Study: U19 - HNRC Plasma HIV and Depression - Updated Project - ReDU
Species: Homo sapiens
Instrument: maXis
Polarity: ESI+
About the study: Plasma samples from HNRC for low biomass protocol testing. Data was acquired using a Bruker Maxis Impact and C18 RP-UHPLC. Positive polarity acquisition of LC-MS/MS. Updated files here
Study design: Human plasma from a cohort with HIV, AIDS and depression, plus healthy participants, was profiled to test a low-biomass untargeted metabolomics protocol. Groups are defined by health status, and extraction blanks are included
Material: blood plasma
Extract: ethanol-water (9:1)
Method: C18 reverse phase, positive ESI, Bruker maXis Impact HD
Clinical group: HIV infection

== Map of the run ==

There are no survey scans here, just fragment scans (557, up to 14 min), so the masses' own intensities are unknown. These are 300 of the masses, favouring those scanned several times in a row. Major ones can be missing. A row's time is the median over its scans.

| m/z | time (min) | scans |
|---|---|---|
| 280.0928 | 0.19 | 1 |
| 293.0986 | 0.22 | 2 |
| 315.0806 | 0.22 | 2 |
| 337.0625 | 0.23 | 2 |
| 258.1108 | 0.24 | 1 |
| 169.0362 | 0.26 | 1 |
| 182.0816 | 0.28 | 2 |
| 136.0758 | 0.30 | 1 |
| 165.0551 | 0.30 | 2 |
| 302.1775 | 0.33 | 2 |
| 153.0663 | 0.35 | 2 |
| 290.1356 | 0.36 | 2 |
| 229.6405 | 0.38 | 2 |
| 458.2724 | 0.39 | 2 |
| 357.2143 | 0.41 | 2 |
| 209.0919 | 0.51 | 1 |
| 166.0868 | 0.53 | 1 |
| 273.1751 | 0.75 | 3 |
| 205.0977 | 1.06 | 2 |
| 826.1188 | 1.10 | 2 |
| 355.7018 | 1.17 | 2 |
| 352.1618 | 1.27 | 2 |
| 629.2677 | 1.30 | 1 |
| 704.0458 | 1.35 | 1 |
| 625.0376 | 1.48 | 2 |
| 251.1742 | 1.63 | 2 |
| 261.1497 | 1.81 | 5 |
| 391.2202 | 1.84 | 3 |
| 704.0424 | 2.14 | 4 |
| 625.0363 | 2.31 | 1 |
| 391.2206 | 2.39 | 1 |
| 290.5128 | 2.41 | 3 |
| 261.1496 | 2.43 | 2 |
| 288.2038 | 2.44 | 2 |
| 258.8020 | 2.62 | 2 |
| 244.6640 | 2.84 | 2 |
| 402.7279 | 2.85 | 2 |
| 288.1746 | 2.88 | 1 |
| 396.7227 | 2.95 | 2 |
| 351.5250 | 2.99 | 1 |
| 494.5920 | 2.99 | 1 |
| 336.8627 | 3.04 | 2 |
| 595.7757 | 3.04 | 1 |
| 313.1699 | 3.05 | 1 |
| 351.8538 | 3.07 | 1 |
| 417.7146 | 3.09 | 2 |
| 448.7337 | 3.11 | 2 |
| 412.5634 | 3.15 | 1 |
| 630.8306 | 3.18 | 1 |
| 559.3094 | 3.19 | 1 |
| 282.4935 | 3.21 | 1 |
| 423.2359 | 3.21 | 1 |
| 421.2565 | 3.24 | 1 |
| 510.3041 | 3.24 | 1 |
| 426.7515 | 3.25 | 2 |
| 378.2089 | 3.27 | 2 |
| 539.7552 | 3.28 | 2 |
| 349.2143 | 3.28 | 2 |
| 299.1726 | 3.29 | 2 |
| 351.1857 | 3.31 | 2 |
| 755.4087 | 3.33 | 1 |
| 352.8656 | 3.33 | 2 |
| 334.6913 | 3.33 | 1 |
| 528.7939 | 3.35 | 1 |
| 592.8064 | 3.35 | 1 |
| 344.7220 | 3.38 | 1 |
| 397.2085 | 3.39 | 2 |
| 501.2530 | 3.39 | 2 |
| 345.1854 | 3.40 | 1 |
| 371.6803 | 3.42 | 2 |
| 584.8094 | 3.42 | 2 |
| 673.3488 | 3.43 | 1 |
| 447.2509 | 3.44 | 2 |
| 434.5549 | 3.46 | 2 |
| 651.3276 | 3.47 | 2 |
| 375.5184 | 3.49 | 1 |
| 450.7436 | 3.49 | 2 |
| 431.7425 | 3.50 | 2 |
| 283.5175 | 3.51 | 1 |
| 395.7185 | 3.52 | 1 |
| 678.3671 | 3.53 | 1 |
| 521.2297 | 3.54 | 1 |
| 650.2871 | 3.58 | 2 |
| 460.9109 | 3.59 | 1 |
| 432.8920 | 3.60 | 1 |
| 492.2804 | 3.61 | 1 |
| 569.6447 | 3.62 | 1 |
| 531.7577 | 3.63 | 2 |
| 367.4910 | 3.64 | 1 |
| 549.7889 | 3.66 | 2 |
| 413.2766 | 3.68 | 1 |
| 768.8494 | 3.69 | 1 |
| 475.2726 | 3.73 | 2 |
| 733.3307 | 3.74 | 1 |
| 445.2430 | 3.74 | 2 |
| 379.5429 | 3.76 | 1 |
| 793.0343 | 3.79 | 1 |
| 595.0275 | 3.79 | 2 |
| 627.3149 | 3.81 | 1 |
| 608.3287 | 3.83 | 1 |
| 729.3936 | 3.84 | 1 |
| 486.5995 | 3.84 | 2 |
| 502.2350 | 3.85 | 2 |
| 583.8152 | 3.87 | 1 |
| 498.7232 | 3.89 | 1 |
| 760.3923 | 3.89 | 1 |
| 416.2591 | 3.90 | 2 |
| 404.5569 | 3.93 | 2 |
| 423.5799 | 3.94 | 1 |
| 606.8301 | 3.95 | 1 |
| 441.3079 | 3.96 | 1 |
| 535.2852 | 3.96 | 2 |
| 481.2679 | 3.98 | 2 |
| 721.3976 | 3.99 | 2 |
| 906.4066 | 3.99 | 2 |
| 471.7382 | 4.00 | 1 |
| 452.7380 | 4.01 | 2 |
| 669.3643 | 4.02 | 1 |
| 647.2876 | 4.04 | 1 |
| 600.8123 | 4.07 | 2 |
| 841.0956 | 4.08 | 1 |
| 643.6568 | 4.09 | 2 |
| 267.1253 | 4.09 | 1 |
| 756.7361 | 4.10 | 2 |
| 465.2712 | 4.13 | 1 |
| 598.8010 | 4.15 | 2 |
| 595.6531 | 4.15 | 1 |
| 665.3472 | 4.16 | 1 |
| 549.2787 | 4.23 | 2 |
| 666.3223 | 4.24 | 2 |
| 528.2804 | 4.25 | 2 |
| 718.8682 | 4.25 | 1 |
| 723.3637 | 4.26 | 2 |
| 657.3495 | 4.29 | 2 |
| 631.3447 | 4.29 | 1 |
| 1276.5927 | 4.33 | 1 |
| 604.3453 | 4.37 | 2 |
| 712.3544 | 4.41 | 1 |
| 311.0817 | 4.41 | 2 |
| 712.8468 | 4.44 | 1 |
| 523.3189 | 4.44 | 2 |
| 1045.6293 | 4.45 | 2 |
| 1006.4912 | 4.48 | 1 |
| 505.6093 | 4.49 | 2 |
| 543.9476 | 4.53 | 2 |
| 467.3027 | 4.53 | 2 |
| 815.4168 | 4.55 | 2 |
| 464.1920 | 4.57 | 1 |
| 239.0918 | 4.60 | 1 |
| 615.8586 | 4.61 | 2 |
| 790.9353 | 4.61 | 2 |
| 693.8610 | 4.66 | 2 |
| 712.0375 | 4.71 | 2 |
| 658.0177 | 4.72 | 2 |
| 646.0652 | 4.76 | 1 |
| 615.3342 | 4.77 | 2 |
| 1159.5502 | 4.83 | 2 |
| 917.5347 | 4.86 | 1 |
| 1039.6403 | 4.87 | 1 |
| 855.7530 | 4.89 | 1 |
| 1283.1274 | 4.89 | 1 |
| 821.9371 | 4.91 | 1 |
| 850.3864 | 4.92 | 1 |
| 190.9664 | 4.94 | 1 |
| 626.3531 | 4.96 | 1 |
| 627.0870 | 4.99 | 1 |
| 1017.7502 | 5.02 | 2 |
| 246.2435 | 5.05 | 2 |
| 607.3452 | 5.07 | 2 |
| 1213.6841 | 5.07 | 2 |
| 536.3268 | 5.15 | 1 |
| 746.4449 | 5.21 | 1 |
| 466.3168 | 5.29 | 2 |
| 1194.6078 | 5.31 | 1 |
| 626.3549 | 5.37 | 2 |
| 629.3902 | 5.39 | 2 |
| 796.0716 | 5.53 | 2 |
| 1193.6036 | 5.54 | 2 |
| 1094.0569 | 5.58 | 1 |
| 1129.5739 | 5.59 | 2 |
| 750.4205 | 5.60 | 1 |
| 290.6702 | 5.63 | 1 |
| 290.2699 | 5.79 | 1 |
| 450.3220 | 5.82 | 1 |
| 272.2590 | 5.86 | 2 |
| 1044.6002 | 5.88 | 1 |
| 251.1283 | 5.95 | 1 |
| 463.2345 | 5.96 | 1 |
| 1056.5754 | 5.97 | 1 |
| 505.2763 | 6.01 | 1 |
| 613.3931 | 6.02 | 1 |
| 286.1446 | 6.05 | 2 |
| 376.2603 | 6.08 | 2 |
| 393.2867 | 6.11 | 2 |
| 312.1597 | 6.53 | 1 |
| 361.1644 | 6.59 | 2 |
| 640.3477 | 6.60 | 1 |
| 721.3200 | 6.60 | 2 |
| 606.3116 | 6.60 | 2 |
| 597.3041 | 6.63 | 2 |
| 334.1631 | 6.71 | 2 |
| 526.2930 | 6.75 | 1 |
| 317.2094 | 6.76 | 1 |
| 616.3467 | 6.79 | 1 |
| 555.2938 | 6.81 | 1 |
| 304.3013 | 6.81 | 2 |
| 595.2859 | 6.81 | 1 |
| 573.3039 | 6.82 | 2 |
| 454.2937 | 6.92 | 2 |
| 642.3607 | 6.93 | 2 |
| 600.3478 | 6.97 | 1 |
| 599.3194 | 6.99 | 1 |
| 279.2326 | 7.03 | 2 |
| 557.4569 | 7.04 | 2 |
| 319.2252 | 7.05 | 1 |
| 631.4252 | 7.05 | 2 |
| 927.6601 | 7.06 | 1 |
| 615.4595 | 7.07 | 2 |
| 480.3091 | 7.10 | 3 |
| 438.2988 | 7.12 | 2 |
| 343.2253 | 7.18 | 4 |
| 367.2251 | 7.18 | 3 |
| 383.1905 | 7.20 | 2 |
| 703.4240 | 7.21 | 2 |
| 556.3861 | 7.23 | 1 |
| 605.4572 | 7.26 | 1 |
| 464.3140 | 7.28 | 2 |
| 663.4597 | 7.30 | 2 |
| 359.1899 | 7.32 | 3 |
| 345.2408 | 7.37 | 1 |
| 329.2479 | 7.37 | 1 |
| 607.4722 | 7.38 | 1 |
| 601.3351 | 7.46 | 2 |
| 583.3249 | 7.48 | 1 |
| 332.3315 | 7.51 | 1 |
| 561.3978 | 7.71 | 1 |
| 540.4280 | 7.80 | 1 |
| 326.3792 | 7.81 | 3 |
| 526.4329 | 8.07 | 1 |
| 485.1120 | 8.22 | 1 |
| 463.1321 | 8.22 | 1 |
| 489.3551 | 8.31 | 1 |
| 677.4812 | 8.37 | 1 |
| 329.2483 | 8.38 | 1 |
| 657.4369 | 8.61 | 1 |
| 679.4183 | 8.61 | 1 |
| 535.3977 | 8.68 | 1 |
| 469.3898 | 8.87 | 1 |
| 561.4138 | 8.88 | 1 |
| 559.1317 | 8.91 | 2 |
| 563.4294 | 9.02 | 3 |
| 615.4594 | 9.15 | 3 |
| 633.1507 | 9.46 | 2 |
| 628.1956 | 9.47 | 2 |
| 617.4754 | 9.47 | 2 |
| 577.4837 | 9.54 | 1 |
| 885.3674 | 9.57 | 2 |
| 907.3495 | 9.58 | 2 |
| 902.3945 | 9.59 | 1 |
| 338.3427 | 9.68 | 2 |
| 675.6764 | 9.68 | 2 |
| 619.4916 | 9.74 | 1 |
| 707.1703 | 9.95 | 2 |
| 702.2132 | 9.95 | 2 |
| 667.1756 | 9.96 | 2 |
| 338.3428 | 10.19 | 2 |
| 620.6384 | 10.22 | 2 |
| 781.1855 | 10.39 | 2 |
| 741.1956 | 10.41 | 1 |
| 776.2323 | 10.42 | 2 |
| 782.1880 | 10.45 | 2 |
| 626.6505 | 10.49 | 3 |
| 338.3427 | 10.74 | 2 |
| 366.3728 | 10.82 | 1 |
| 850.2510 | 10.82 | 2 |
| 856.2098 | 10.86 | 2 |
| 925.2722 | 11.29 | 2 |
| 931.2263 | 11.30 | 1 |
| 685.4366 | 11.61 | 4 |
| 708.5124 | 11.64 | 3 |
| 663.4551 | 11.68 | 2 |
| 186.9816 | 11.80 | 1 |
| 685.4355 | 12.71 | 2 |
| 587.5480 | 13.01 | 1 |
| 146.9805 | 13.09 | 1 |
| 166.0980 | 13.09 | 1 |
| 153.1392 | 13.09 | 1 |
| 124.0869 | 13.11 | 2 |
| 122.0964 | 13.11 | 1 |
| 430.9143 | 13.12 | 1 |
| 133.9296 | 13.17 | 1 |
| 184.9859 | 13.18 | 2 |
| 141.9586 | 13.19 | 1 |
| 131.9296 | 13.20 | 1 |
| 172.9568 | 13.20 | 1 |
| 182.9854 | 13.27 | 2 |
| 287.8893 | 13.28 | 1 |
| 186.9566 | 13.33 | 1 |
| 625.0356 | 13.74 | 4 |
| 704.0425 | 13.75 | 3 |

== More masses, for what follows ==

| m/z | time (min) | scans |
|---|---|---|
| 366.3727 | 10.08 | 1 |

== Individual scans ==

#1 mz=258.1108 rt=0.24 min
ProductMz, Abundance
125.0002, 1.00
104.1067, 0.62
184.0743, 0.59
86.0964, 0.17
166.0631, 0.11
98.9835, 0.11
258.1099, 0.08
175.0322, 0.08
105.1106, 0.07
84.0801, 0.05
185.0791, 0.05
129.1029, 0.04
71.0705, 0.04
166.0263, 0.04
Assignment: Putatively Glycero-3-phosphocholine (C8H20NO6P, [M+H]+): C[N+](C)(C)CCOP(=O)([O-])OCC(O)CO. Class: Glycerophospholipids.

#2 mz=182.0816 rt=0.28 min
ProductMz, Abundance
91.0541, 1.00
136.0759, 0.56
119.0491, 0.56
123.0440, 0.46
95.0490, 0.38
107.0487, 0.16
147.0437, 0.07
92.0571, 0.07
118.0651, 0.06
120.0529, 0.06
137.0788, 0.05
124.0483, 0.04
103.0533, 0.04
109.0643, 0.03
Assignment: [M+H]+, C9H11NO3, NC(Cc1ccc(O)cc1)C(=O)O, Tyrosine [level 2]. Class: Carboxylic acids and derivatives.

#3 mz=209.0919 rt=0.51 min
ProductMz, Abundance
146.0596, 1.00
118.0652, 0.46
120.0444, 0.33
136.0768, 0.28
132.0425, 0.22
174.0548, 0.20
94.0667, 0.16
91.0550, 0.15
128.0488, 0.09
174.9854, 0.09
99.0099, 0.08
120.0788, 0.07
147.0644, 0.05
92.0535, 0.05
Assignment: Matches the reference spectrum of Kynurenine. Formula C10H12N2O3, ion [M+H]+, structure c1(N)ccccc1C(=O)CC(N)C(=O)O. (Organooxygen compounds)

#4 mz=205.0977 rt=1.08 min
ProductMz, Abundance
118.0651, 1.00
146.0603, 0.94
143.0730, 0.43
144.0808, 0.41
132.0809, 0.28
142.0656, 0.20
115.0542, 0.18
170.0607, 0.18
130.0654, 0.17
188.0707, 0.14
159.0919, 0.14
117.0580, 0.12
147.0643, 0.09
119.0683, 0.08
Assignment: Level 2: Tryptophan | C11H12N2O2 | [M+H]+ | NC(Cc1c[nH]c2ccccc12)C(=O)O. Belongs to Organoheterocyclic compounds > Indoles and derivatives.

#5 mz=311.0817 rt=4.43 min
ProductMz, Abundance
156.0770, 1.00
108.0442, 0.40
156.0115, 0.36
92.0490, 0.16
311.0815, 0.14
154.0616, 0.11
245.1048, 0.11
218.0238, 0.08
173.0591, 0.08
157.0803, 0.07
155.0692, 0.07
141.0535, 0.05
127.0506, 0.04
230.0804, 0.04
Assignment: Likely Sulfadimethoxine, COc1cc(NS(=O)(=O)c2ccc(N)cc2)nc(OC)n1 (C12H14N4O4S, [M+H]+). Confidence 0.79. Likely class: Benzene and substituted derivatives.
Structure candidates for C12H14N4O4S [M+H]+, most likely first:
- Sulfadimethoxine, COc1cc(NS(=O)(=O)c2ccc(N)cc2)nc(OC)n1, p=79%
- sulphamoprine, COc1cc(OC)nc(NS(=O)(=O)c2ccc(N)cc2)n1, p=9%
- Sulfadoxine, COc1ncnc(NS(=O)(=O)c2ccc(N)cc2)c1OC, p=5%
- not listed, p=7%

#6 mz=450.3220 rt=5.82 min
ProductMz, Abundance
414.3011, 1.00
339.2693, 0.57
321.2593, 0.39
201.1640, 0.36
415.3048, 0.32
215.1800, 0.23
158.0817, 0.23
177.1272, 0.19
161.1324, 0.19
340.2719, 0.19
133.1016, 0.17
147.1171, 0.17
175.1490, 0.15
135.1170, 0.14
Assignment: Likely Glycoursodeoxycholic acid, CC(CCC(=O)NCC(=O)O)C1CCC2C3C(O)CC4CC(O)CCC4(C)C3CCC12C (C26H43NO5, [M+H]+). Confidence 0.84. Likely class: Steroids and steroid derivatives.
Structure candidates for C26H43NO5 [M+H]+, most likely first:
- Glycoursodeoxycholic acid, CC(CCC(=O)NCC(=O)O)C1CCC2C3C(O)CC4CC(O)CCC4(C)C3CCC12C, p=84%
- glycodeoxycholic acid, CC(CCC(=O)NCC(=O)O)C1CCC2C3CCC4CC(O)CCC4(C)C3CC(O)C12C, p=3%
- not listed, p=13%

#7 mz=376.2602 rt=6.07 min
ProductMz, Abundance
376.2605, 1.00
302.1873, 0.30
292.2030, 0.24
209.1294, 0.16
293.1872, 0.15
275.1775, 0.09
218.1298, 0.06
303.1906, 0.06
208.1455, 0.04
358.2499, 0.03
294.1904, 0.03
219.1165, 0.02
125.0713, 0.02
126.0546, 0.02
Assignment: Likely CC(C)(C)C(=O)Nc1cc(NC(=O)C(C)(C)C)cc(NC(=O)C(C)(C)C)c1 (C21H33N3O3, [M+H]+). Confidence 0.71. Likely class: Benzene and substituted derivatives.
Structure candidates for C21H33N3O3 [M+H]+, most likely first:
- CC(C)(C)C(=O)Nc1cc(NC(=O)C(C)(C)C)cc(NC(=O)C(C)(C)C)c1, p=71%
- not listed, p=29%

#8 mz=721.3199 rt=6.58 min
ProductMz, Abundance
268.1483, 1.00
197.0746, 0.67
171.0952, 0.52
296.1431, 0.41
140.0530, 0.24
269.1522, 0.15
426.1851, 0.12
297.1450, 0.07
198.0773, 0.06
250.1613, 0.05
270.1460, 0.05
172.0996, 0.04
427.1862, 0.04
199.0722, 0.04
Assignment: C37H48N6O5S2, seen as [M+H]+. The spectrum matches Ritonavir, CC(C)c1nc(CN(C)C(=O)NC(C(=O)NC(Cc2ccccc2)CC(O)C(Cc2ccccc2)NC(=O)OCc2cncs2)C(C)C)cs1 (MSI level 2). Compound class: Organic acids and derivatives > Carboxylic acids and derivatives.

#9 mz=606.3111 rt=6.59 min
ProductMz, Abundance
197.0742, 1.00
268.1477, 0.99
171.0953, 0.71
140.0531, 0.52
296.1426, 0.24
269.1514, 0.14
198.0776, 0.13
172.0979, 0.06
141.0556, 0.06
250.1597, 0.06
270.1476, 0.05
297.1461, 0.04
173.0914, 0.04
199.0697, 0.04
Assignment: Likely CC(C)c1nc(CN(C)C(=O)NC(C(=O)NC(Cc2ccccc2)CC2OC(=O)NC2Cc2ccccc2)C(C)C)cs1 (C33H43N5O4S, [M+H]+). Confidence 0.77. Likely class: Carboxylic acids and derivatives.
Structure candidates for C33H43N5O4S [M+H]+, most likely first:
- CC(C)c1nc(CN(C)C(=O)NC(C(=O)NC(Cc2ccccc2)CC2OC(=O)NC2Cc2ccccc2)C(C)C)cs1, p=77%
- not listed, p=23%

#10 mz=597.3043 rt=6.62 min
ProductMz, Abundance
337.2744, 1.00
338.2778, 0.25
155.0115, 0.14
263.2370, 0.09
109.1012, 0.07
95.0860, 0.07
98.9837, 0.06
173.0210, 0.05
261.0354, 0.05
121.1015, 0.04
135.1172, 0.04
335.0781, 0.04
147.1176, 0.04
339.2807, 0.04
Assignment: A weak lead: LPI 18:2, C27H49O12P, [M+H]+. Confidence 0.67.

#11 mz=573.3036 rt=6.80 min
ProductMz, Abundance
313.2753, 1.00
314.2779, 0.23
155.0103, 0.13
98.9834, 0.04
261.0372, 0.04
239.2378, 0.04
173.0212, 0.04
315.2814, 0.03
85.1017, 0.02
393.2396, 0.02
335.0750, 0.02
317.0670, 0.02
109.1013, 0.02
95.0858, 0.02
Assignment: Likely the lipid LPI 16:0 (C25H49O12P, [M+H]+). Confidence 0.90.

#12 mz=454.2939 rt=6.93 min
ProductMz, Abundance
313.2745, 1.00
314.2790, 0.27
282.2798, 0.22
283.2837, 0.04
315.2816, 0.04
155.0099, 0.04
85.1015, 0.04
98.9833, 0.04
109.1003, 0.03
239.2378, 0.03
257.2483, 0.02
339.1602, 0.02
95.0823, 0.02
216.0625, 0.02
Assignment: Level 3: LPE 16:0 | C21H44NO7P | [M+H]+.

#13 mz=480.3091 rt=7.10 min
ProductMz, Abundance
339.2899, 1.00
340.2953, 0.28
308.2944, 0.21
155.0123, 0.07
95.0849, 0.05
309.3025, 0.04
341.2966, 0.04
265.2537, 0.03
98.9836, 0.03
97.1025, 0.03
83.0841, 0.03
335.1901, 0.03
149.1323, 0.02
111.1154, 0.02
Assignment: [M+H]+ of LPE 18:1, C23H46NO7P (rule-based lipid annotation).

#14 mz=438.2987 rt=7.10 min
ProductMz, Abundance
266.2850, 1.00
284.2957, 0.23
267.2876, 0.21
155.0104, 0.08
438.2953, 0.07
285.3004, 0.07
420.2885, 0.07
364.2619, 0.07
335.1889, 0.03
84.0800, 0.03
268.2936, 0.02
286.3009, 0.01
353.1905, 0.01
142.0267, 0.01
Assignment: C21H44NO6P, [M+H]+: LPE O-16:1 or an isomer (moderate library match). Class: ether lysophosphatidylethanolamine.

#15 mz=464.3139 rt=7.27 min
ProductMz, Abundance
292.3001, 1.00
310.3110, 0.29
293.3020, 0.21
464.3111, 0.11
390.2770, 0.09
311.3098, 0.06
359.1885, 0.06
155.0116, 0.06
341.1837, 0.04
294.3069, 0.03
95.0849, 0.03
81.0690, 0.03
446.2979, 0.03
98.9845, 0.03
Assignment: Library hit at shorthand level: LPE O-18:2 | C23H46NO6P | [M+H]+. The chain is known only by its carbons and double bonds. Class: ether lysophosphatidylethanolamine.

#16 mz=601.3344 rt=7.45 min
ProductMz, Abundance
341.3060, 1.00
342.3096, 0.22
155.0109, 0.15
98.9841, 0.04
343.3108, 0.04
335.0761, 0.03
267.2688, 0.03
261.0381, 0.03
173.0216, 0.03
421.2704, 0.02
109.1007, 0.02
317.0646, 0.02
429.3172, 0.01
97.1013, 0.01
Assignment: Likely the lipid LPI 18:0 (C27H53O12P, [M+H]+). Confidence 0.78.

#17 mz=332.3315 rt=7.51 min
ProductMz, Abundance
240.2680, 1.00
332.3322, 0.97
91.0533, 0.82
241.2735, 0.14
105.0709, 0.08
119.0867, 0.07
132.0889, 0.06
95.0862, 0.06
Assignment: [M]+ of C23H42N; probably Benzyl-dimethyl-tetradecylammonium, CCCCCCCCCCCCCC[N+](C)(C)Cc1ccccc1 or a near isomer. Confidence 0.90. Likely class: Benzene and substituted derivatives. This scan alone may not settle the call.

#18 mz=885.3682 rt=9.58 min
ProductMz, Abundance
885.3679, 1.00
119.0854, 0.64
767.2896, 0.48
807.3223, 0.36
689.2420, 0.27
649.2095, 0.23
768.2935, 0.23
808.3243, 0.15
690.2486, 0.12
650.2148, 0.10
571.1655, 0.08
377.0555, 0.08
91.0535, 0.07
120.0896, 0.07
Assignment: Tentatively CC(C)(c1ccccc1)c1ccc(OP2(=O)OCC3(CO2)COP(=O)(Oc2ccc(C(C)(C)c4ccccc4)cc2C(C)(C)c2ccccc2)OC3)c(C(C)(C)c2ccccc2)c1 (C53H58O8P2, [M+H]+). Confidence 0.55.
Structure candidates for C53H58O8P2 [M+H]+, most likely first:
- CC(C)(c1ccccc1)c1ccc(OP2(=O)OCC3(CO2)COP(=O)(Oc2ccc(C(C)(C)c4ccccc4)cc2C(C)(C)c2ccccc2)OC3)c(C(C)(C)c2ccccc2)c1, p=55%
- not listed, p=45%

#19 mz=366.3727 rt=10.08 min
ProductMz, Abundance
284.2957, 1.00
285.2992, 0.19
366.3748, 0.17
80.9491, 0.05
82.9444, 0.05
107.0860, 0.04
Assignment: [M+H]+ of C24H47NO; a weak lead is N-cyclohexyloctadecanamide, CCCCCCCCCCCCCCCCCC(=O)NC1CCCCC1 or something close to it. Confidence 0.66.

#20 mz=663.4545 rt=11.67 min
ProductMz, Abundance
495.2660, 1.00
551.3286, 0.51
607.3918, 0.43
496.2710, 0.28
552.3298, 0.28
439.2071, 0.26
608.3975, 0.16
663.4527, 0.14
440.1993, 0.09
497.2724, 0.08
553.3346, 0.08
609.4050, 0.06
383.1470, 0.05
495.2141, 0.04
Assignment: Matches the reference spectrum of Tris(2,4-di-tert-butylphenyl)phosphate. Formula C42H63O4P, ion [M+H]+, structure CC(C)(C)c1ccc(OP(=O)(Oc2ccc(C(C)(C)C)cc2C(C)(C)C)Oc2ccc(C(C)(C)C)cc2C(C)(C)C)c(C(C)(C)C)c1. Class: Organic acids and derivatives / Organic phosphoric acids and derivatives.

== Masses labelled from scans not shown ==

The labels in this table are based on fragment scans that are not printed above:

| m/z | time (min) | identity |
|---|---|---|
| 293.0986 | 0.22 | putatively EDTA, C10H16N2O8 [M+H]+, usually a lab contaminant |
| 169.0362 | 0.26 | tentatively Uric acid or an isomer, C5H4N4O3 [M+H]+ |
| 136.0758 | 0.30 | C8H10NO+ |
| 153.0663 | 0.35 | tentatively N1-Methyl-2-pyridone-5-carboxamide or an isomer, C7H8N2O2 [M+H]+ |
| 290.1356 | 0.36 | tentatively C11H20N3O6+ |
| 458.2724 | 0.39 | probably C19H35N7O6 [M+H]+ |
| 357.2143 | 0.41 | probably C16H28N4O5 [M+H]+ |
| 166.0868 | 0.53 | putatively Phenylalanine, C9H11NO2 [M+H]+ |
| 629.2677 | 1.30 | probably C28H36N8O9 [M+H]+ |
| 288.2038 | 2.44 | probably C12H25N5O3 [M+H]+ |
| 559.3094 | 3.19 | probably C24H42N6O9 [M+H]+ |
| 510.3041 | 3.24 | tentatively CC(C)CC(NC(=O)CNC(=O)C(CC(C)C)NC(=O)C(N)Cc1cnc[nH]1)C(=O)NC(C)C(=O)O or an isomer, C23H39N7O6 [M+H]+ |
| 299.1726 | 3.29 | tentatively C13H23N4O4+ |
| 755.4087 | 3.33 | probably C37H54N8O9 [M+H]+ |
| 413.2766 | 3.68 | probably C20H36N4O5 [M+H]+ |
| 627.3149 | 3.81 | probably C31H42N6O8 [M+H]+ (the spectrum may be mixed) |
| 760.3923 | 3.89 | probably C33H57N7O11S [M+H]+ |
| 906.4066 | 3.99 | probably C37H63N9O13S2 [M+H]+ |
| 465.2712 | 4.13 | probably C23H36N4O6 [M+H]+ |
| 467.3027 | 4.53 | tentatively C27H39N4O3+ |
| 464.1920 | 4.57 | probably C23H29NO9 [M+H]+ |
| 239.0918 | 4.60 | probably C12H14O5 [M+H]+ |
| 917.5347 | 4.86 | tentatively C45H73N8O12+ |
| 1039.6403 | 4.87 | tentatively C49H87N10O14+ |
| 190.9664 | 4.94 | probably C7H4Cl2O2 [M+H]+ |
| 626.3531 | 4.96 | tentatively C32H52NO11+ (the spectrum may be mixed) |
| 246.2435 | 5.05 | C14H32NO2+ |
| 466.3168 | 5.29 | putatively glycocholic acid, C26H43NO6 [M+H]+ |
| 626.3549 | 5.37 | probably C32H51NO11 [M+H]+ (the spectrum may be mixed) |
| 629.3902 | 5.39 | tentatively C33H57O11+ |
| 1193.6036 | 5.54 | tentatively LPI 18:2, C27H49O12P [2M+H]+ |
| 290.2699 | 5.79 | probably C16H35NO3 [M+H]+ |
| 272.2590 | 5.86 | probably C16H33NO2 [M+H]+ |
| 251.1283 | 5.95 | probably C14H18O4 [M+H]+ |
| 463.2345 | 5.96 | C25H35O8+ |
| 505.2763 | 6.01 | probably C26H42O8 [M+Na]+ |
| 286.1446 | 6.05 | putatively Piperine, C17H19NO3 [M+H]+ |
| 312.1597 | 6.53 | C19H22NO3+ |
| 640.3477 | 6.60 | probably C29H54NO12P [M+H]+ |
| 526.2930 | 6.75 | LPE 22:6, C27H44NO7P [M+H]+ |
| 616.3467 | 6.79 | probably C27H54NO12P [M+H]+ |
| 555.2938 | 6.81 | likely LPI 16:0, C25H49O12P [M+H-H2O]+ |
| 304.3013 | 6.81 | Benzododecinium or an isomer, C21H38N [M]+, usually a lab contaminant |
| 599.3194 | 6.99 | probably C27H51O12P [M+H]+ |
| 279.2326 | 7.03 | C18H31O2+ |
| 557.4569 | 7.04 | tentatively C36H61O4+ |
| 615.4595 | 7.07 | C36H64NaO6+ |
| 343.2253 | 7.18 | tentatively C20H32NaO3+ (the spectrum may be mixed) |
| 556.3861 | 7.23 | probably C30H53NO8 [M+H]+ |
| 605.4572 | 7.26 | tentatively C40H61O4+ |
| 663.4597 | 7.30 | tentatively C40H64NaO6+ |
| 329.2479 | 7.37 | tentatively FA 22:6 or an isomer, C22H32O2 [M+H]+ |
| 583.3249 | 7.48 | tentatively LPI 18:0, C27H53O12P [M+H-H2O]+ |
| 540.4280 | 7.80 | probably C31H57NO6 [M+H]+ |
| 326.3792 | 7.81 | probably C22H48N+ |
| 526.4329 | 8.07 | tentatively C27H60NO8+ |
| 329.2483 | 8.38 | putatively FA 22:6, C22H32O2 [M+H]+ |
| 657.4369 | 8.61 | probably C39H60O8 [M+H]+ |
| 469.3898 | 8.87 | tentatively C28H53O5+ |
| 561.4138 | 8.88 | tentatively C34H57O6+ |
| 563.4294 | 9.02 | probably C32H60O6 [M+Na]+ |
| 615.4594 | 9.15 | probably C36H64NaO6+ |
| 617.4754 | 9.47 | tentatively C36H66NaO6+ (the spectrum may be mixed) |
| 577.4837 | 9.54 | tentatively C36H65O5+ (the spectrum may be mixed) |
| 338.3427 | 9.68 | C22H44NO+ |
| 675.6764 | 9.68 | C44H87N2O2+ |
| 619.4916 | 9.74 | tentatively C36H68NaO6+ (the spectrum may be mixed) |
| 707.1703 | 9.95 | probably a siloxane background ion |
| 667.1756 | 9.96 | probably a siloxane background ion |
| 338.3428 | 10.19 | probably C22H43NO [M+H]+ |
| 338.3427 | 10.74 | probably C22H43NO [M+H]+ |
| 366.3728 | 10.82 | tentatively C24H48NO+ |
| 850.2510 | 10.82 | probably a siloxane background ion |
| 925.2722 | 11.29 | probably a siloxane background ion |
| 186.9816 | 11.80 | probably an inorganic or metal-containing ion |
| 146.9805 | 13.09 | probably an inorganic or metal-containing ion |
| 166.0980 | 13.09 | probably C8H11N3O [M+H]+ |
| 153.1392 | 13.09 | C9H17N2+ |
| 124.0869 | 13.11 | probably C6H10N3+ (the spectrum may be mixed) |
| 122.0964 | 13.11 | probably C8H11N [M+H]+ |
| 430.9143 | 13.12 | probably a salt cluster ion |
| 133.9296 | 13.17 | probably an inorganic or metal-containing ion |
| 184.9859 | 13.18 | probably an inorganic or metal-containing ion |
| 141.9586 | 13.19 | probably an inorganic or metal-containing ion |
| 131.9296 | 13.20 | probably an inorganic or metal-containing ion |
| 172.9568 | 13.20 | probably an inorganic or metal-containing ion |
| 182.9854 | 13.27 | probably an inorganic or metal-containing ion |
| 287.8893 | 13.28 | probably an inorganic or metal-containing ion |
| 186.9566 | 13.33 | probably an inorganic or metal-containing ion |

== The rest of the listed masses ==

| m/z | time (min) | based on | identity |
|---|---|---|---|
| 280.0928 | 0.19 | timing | probably [M+Na]+ of the molecule that gives 258.1108 (putatively Glycero-3-phosphocholine) |
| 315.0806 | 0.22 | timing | probably [M+Na]+ of the molecule that gives 293.0986 (putatively EDTA), usually a lab contaminant |
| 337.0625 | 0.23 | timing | probably [M+2Na-H]+ of the molecule that gives 293.0986 (putatively EDTA), usually a lab contaminant |
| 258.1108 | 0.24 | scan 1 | putatively Glycero-3-phosphocholine, C8H20NO6P [M+H]+ |
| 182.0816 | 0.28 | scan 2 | putatively Tyrosine, C9H11NO3 [M+H]+ |
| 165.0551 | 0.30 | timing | probably [M+H-NH3]+ of the molecule that gives 182.0816 (putatively Tyrosine) |
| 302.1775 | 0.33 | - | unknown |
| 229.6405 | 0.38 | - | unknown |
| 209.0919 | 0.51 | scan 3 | putatively Kynurenine, C10H12N2O3 [M+H]+ |
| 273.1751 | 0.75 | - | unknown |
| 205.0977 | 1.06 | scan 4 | putatively Tryptophan, C11H12N2O2 [M+H]+ |
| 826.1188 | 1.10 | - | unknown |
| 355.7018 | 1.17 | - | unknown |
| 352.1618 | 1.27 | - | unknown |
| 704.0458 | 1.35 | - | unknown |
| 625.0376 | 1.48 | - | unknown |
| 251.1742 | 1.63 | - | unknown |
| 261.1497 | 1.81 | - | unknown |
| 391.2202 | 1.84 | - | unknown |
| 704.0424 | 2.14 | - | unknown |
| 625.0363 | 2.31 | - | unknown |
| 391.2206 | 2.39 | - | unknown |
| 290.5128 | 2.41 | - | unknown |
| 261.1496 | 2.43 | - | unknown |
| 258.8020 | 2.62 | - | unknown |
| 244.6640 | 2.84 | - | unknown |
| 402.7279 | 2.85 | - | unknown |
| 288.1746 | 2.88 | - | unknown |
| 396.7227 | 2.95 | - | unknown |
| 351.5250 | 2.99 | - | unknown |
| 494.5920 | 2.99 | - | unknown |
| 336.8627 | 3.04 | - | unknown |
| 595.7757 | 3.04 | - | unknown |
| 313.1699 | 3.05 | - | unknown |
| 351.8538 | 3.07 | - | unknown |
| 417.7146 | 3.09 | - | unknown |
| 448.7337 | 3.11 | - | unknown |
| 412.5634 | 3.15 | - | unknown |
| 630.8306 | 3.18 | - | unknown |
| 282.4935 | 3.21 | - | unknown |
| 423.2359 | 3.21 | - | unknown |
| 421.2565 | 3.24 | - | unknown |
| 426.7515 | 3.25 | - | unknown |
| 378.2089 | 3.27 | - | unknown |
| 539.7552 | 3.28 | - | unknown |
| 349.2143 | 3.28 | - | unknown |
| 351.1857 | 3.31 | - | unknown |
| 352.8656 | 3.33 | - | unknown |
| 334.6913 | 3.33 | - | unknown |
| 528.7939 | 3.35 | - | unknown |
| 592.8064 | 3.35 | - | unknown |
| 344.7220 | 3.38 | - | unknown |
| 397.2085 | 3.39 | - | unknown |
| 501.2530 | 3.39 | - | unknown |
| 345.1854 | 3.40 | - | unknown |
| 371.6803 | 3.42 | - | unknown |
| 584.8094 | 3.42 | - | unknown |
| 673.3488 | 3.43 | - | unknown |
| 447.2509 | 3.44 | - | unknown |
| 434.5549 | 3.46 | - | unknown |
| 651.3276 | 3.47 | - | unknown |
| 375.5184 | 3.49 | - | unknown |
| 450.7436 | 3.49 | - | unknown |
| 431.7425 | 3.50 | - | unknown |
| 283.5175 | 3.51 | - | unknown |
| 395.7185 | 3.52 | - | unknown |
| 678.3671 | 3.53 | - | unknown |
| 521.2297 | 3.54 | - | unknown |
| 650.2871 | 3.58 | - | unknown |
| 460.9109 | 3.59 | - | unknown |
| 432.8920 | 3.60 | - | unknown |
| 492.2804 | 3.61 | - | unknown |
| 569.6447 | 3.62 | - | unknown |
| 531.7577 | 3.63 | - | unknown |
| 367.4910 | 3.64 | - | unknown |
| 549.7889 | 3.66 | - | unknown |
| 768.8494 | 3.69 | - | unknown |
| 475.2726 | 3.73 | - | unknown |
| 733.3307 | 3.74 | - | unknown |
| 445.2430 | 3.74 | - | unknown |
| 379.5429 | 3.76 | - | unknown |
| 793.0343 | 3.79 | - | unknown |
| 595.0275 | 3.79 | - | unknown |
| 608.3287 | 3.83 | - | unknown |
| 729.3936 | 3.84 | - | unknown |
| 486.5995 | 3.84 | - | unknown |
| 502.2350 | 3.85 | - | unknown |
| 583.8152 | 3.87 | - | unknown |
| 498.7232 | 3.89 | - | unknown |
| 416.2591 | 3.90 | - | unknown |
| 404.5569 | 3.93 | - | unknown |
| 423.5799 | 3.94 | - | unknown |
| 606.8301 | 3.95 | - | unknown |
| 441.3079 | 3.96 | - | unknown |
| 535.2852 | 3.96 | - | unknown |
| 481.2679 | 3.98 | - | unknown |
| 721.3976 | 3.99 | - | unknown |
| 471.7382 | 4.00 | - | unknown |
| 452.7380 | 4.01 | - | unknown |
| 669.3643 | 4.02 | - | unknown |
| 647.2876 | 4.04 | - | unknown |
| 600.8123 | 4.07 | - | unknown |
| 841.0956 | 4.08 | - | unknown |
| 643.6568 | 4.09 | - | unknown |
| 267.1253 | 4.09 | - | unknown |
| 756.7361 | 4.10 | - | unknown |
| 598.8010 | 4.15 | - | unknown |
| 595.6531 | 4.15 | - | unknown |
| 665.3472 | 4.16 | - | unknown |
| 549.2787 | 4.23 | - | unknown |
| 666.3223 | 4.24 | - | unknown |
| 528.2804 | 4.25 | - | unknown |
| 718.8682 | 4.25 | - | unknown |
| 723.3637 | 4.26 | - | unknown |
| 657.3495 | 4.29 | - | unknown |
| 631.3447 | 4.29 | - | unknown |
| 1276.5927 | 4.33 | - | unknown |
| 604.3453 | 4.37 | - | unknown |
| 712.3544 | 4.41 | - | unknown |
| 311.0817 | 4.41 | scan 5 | likely Sulfadimethoxine, C12H14N4O4S [M+H]+, often an added standard |
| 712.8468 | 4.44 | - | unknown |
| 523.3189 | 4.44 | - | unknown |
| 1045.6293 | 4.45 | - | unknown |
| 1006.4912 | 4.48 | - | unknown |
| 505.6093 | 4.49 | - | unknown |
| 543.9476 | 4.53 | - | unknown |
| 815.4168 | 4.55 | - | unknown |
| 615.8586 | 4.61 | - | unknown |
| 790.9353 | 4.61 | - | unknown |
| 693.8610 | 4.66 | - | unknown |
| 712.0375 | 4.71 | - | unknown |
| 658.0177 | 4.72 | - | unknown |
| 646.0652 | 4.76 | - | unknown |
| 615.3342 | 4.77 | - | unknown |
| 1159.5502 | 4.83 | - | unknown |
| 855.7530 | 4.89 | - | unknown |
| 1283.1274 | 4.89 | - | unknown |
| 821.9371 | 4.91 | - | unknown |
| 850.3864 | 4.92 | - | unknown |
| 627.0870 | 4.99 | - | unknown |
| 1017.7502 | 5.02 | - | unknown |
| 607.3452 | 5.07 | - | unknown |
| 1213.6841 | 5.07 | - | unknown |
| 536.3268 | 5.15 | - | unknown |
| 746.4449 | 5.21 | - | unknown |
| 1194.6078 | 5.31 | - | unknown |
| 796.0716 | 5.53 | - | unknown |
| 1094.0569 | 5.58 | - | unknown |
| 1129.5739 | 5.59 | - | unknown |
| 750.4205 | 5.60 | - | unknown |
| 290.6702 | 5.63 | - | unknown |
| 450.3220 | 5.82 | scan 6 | likely Glycoursodeoxycholic acid, C26H43NO5 [M+H]+ |
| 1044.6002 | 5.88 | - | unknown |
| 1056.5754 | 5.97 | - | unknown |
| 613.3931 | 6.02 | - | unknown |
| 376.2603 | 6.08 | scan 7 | likely CC(C)(C)C(=O)Nc1cc(NC(=O)C(C)(C)C)cc(NC(=O)C(C)(C)C)c1, C21H33N3O3 [M+H]+, usually a lab contaminant |
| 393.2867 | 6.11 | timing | probably [M+NH4]+ of the molecule that gives 376.2603 (C21H33N3O3), usually a lab contaminant |
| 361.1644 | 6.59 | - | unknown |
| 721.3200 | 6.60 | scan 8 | putatively Ritonavir, C37H48N6O5S2 [M+H]+ |
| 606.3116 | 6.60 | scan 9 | likely CC(C)c1nc(CN(C)C(=O)NC(C(=O)NC(Cc2ccccc2)CC2OC(=O)NC2Cc2ccccc2)C(C)C)cs1, C33H43N5O4S [M+H]+ |
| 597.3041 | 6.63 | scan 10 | tentatively LPI 18:2, C27H49O12P [M+H]+ |
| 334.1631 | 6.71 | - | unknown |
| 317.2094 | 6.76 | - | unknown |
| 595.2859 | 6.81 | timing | probably [M+Na]+ of the molecule that gives 573.3039 (likely LPI 16:0) |
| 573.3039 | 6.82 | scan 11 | likely LPI 16:0, C25H49O12P [M+H]+ |
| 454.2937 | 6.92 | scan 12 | LPE 16:0, C21H44NO7P [M+H]+ |
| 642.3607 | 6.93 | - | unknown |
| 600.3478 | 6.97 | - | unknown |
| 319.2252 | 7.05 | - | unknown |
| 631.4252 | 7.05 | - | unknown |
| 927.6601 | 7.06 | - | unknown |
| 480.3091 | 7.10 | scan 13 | LPE 18:1, C23H46NO7P [M+H]+ |
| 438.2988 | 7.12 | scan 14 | tentatively LPE O-16:1 or an isomer, C21H44NO6P [M+H]+ |
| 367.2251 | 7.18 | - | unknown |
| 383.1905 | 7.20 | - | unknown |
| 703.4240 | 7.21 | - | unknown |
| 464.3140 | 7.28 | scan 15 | putatively LPE O-18:2, C23H46NO6P [M+H]+ |
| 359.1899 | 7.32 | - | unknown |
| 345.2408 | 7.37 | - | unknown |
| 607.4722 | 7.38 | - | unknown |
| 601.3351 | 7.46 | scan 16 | likely LPI 18:0, C27H53O12P [M+H]+ |
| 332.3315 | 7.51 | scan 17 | likely Benzyl-dimethyl-tetradecylammonium or an isomer, C23H42N [M]+, usually a lab contaminant |
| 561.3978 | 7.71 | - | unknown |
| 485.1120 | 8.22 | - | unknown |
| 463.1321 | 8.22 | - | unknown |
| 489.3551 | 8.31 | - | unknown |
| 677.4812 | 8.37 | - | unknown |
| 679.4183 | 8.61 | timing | probably [M+Na]+ of the molecule that gives 657.4369 (C39H60O8) |
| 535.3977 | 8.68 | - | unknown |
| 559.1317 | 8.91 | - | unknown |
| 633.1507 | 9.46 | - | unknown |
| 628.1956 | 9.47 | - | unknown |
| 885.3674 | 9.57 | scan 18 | tentatively CC(C)(c1ccccc1)c1ccc(OP2(=O)OCC3(CO2)COP(=O)(Oc2ccc(C(C)(C)c4ccccc4)cc2C(C)(C)c2ccccc2)OC3)c(C(C)(C)c2ccccc2)c1, C53H58O8P2 [M+H]+, usually a lab contaminant |
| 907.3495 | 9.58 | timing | probably [M+Na]+ of the molecule that gives 885.3674 (C53H58O8P2), usually a lab contaminant |
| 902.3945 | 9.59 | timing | probably [M+NH4]+ of the molecule that gives 885.3674 (C53H58O8P2), usually a lab contaminant |
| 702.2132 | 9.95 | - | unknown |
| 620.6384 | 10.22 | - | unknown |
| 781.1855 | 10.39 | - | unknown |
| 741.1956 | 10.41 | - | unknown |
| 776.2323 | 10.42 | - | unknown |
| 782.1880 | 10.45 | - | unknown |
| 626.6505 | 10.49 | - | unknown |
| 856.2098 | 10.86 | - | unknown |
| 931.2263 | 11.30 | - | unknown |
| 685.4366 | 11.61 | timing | probably [M+Na]+ of the molecule that gives 663.4551 (putatively Tris(2,4-di-tert-butylphenyl)phosphate), usually a lab contaminant |
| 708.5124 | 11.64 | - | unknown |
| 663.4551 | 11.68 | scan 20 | putatively Tris(2,4-di-tert-butylphenyl)phosphate, C42H63O4P [M+H]+, usually a lab contaminant |
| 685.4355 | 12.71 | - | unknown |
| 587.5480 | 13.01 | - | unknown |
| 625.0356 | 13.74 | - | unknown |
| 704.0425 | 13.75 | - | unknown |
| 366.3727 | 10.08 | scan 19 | tentatively N-cyclohexyloctadecanamide or an isomer, C24H47NO [M+H]+, usually a lab contaminant |

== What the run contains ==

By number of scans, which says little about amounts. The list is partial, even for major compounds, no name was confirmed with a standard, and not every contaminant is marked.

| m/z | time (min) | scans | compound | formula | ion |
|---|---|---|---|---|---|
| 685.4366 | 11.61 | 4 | putatively Tris(2,4-di-tert-butylphenyl)phosphate, usually a lab contaminant | C42H63O4P | probably [M+Na]+ |
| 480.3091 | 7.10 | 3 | LPE 18:1 | C23H46NO7P | [M+H]+ |
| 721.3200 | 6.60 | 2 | putatively Ritonavir | C37H48N6O5S2 | [M+H]+ |
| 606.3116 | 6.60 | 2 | likely CC(C)c1nc(CN(C)C(=O)NC(C(=O)NC(Cc2ccccc2)CC2OC(=O)NC2Cc2ccccc2)C(C)C)cs1 | C33H43N5O4S | [M+H]+ |
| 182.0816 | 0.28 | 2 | putatively Tyrosine | C9H11NO3 | [M+H]+ |
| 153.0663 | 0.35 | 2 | tentatively N1-Methyl-2-pyridone-5-carboxamide or an isomer | C7H8N2O2 | [M+H]+ |
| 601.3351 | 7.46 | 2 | likely LPI 18:0 | C27H53O12P | [M+H]+ |
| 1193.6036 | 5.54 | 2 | tentatively LPI 18:2 | C27H49O12P | [2M+H]+ |
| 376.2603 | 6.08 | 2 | likely CC(C)(C)C(=O)Nc1cc(NC(=O)C(C)(C)C)cc(NC(=O)C(C)(C)C)c1, usually a lab contaminant | C21H33N3O3 | [M+H]+ |
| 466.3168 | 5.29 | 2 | putatively glycocholic acid | C26H43NO6 | [M+H]+ |
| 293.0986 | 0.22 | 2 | putatively EDTA, usually a lab contaminant | C10H16N2O8 | [M+H]+ |
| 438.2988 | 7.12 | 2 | tentatively LPE O-16:1 or an isomer | C21H44NO6P | [M+H]+ |
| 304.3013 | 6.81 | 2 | Benzododecinium or an isomer, usually a lab contaminant | C21H38N | [M]+ |
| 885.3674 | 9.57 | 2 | tentatively CC(C)(c1ccccc1)c1ccc(OP2(=O)OCC3(CO2)COP(=O)(Oc2ccc(C(C)(C)c4ccccc4)cc2C(C)(C)c2ccccc2)OC3)c(C(C)(C)c2ccccc2)c1, usually a lab contaminant | C53H58O8P2 | [M+H]+ |
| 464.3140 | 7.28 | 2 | putatively LPE O-18:2 | C23H46NO6P | [M+H]+ |
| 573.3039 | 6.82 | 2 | likely LPI 16:0 | C25H49O12P | [M+H]+ |
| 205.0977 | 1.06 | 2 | putatively Tryptophan | C11H12N2O2 | [M+H]+ |
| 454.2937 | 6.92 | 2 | LPE 16:0 | C21H44NO7P | [M+H]+ |
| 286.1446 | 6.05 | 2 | putatively Piperine | C17H19NO3 | [M+H]+ |
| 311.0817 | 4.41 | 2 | likely Sulfadimethoxine, often an added standard | C12H14N4O4S | [M+H]+ |
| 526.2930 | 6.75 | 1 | LPE 22:6 | C27H44NO7P | [M+H]+ |
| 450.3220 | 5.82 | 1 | likely Glycoursodeoxycholic acid | C26H43NO5 | [M+H]+ |
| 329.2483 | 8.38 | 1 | putatively FA 22:6 | C22H32O2 | [M+H]+ |
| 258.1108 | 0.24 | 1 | putatively Glycero-3-phosphocholine | C8H20NO6P | [M+H]+ |
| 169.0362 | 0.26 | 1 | tentatively Uric acid or an isomer | C5H4N4O3 | [M+H]+ |
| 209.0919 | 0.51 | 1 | putatively Kynurenine | C10H12N2O3 | [M+H]+ |
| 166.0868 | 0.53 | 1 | putatively Phenylalanine | C9H11NO2 | [M+H]+ |
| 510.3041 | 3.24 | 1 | tentatively CC(C)CC(NC(=O)CNC(=O)C(CC(C)C)NC(=O)C(N)Cc1cnc[nH]1)C(=O)NC(C)C(=O)O or an isomer | C23H39N7O6 | [M+H]+ |
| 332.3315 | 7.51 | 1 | likely Benzyl-dimethyl-tetradecylammonium or an isomer, usually a lab contaminant | C23H42N | [M]+ |
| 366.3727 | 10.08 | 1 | tentatively N-cyclohexyloctadecanamide or an isomer, usually a lab contaminant | C24H47NO | [M+H]+ |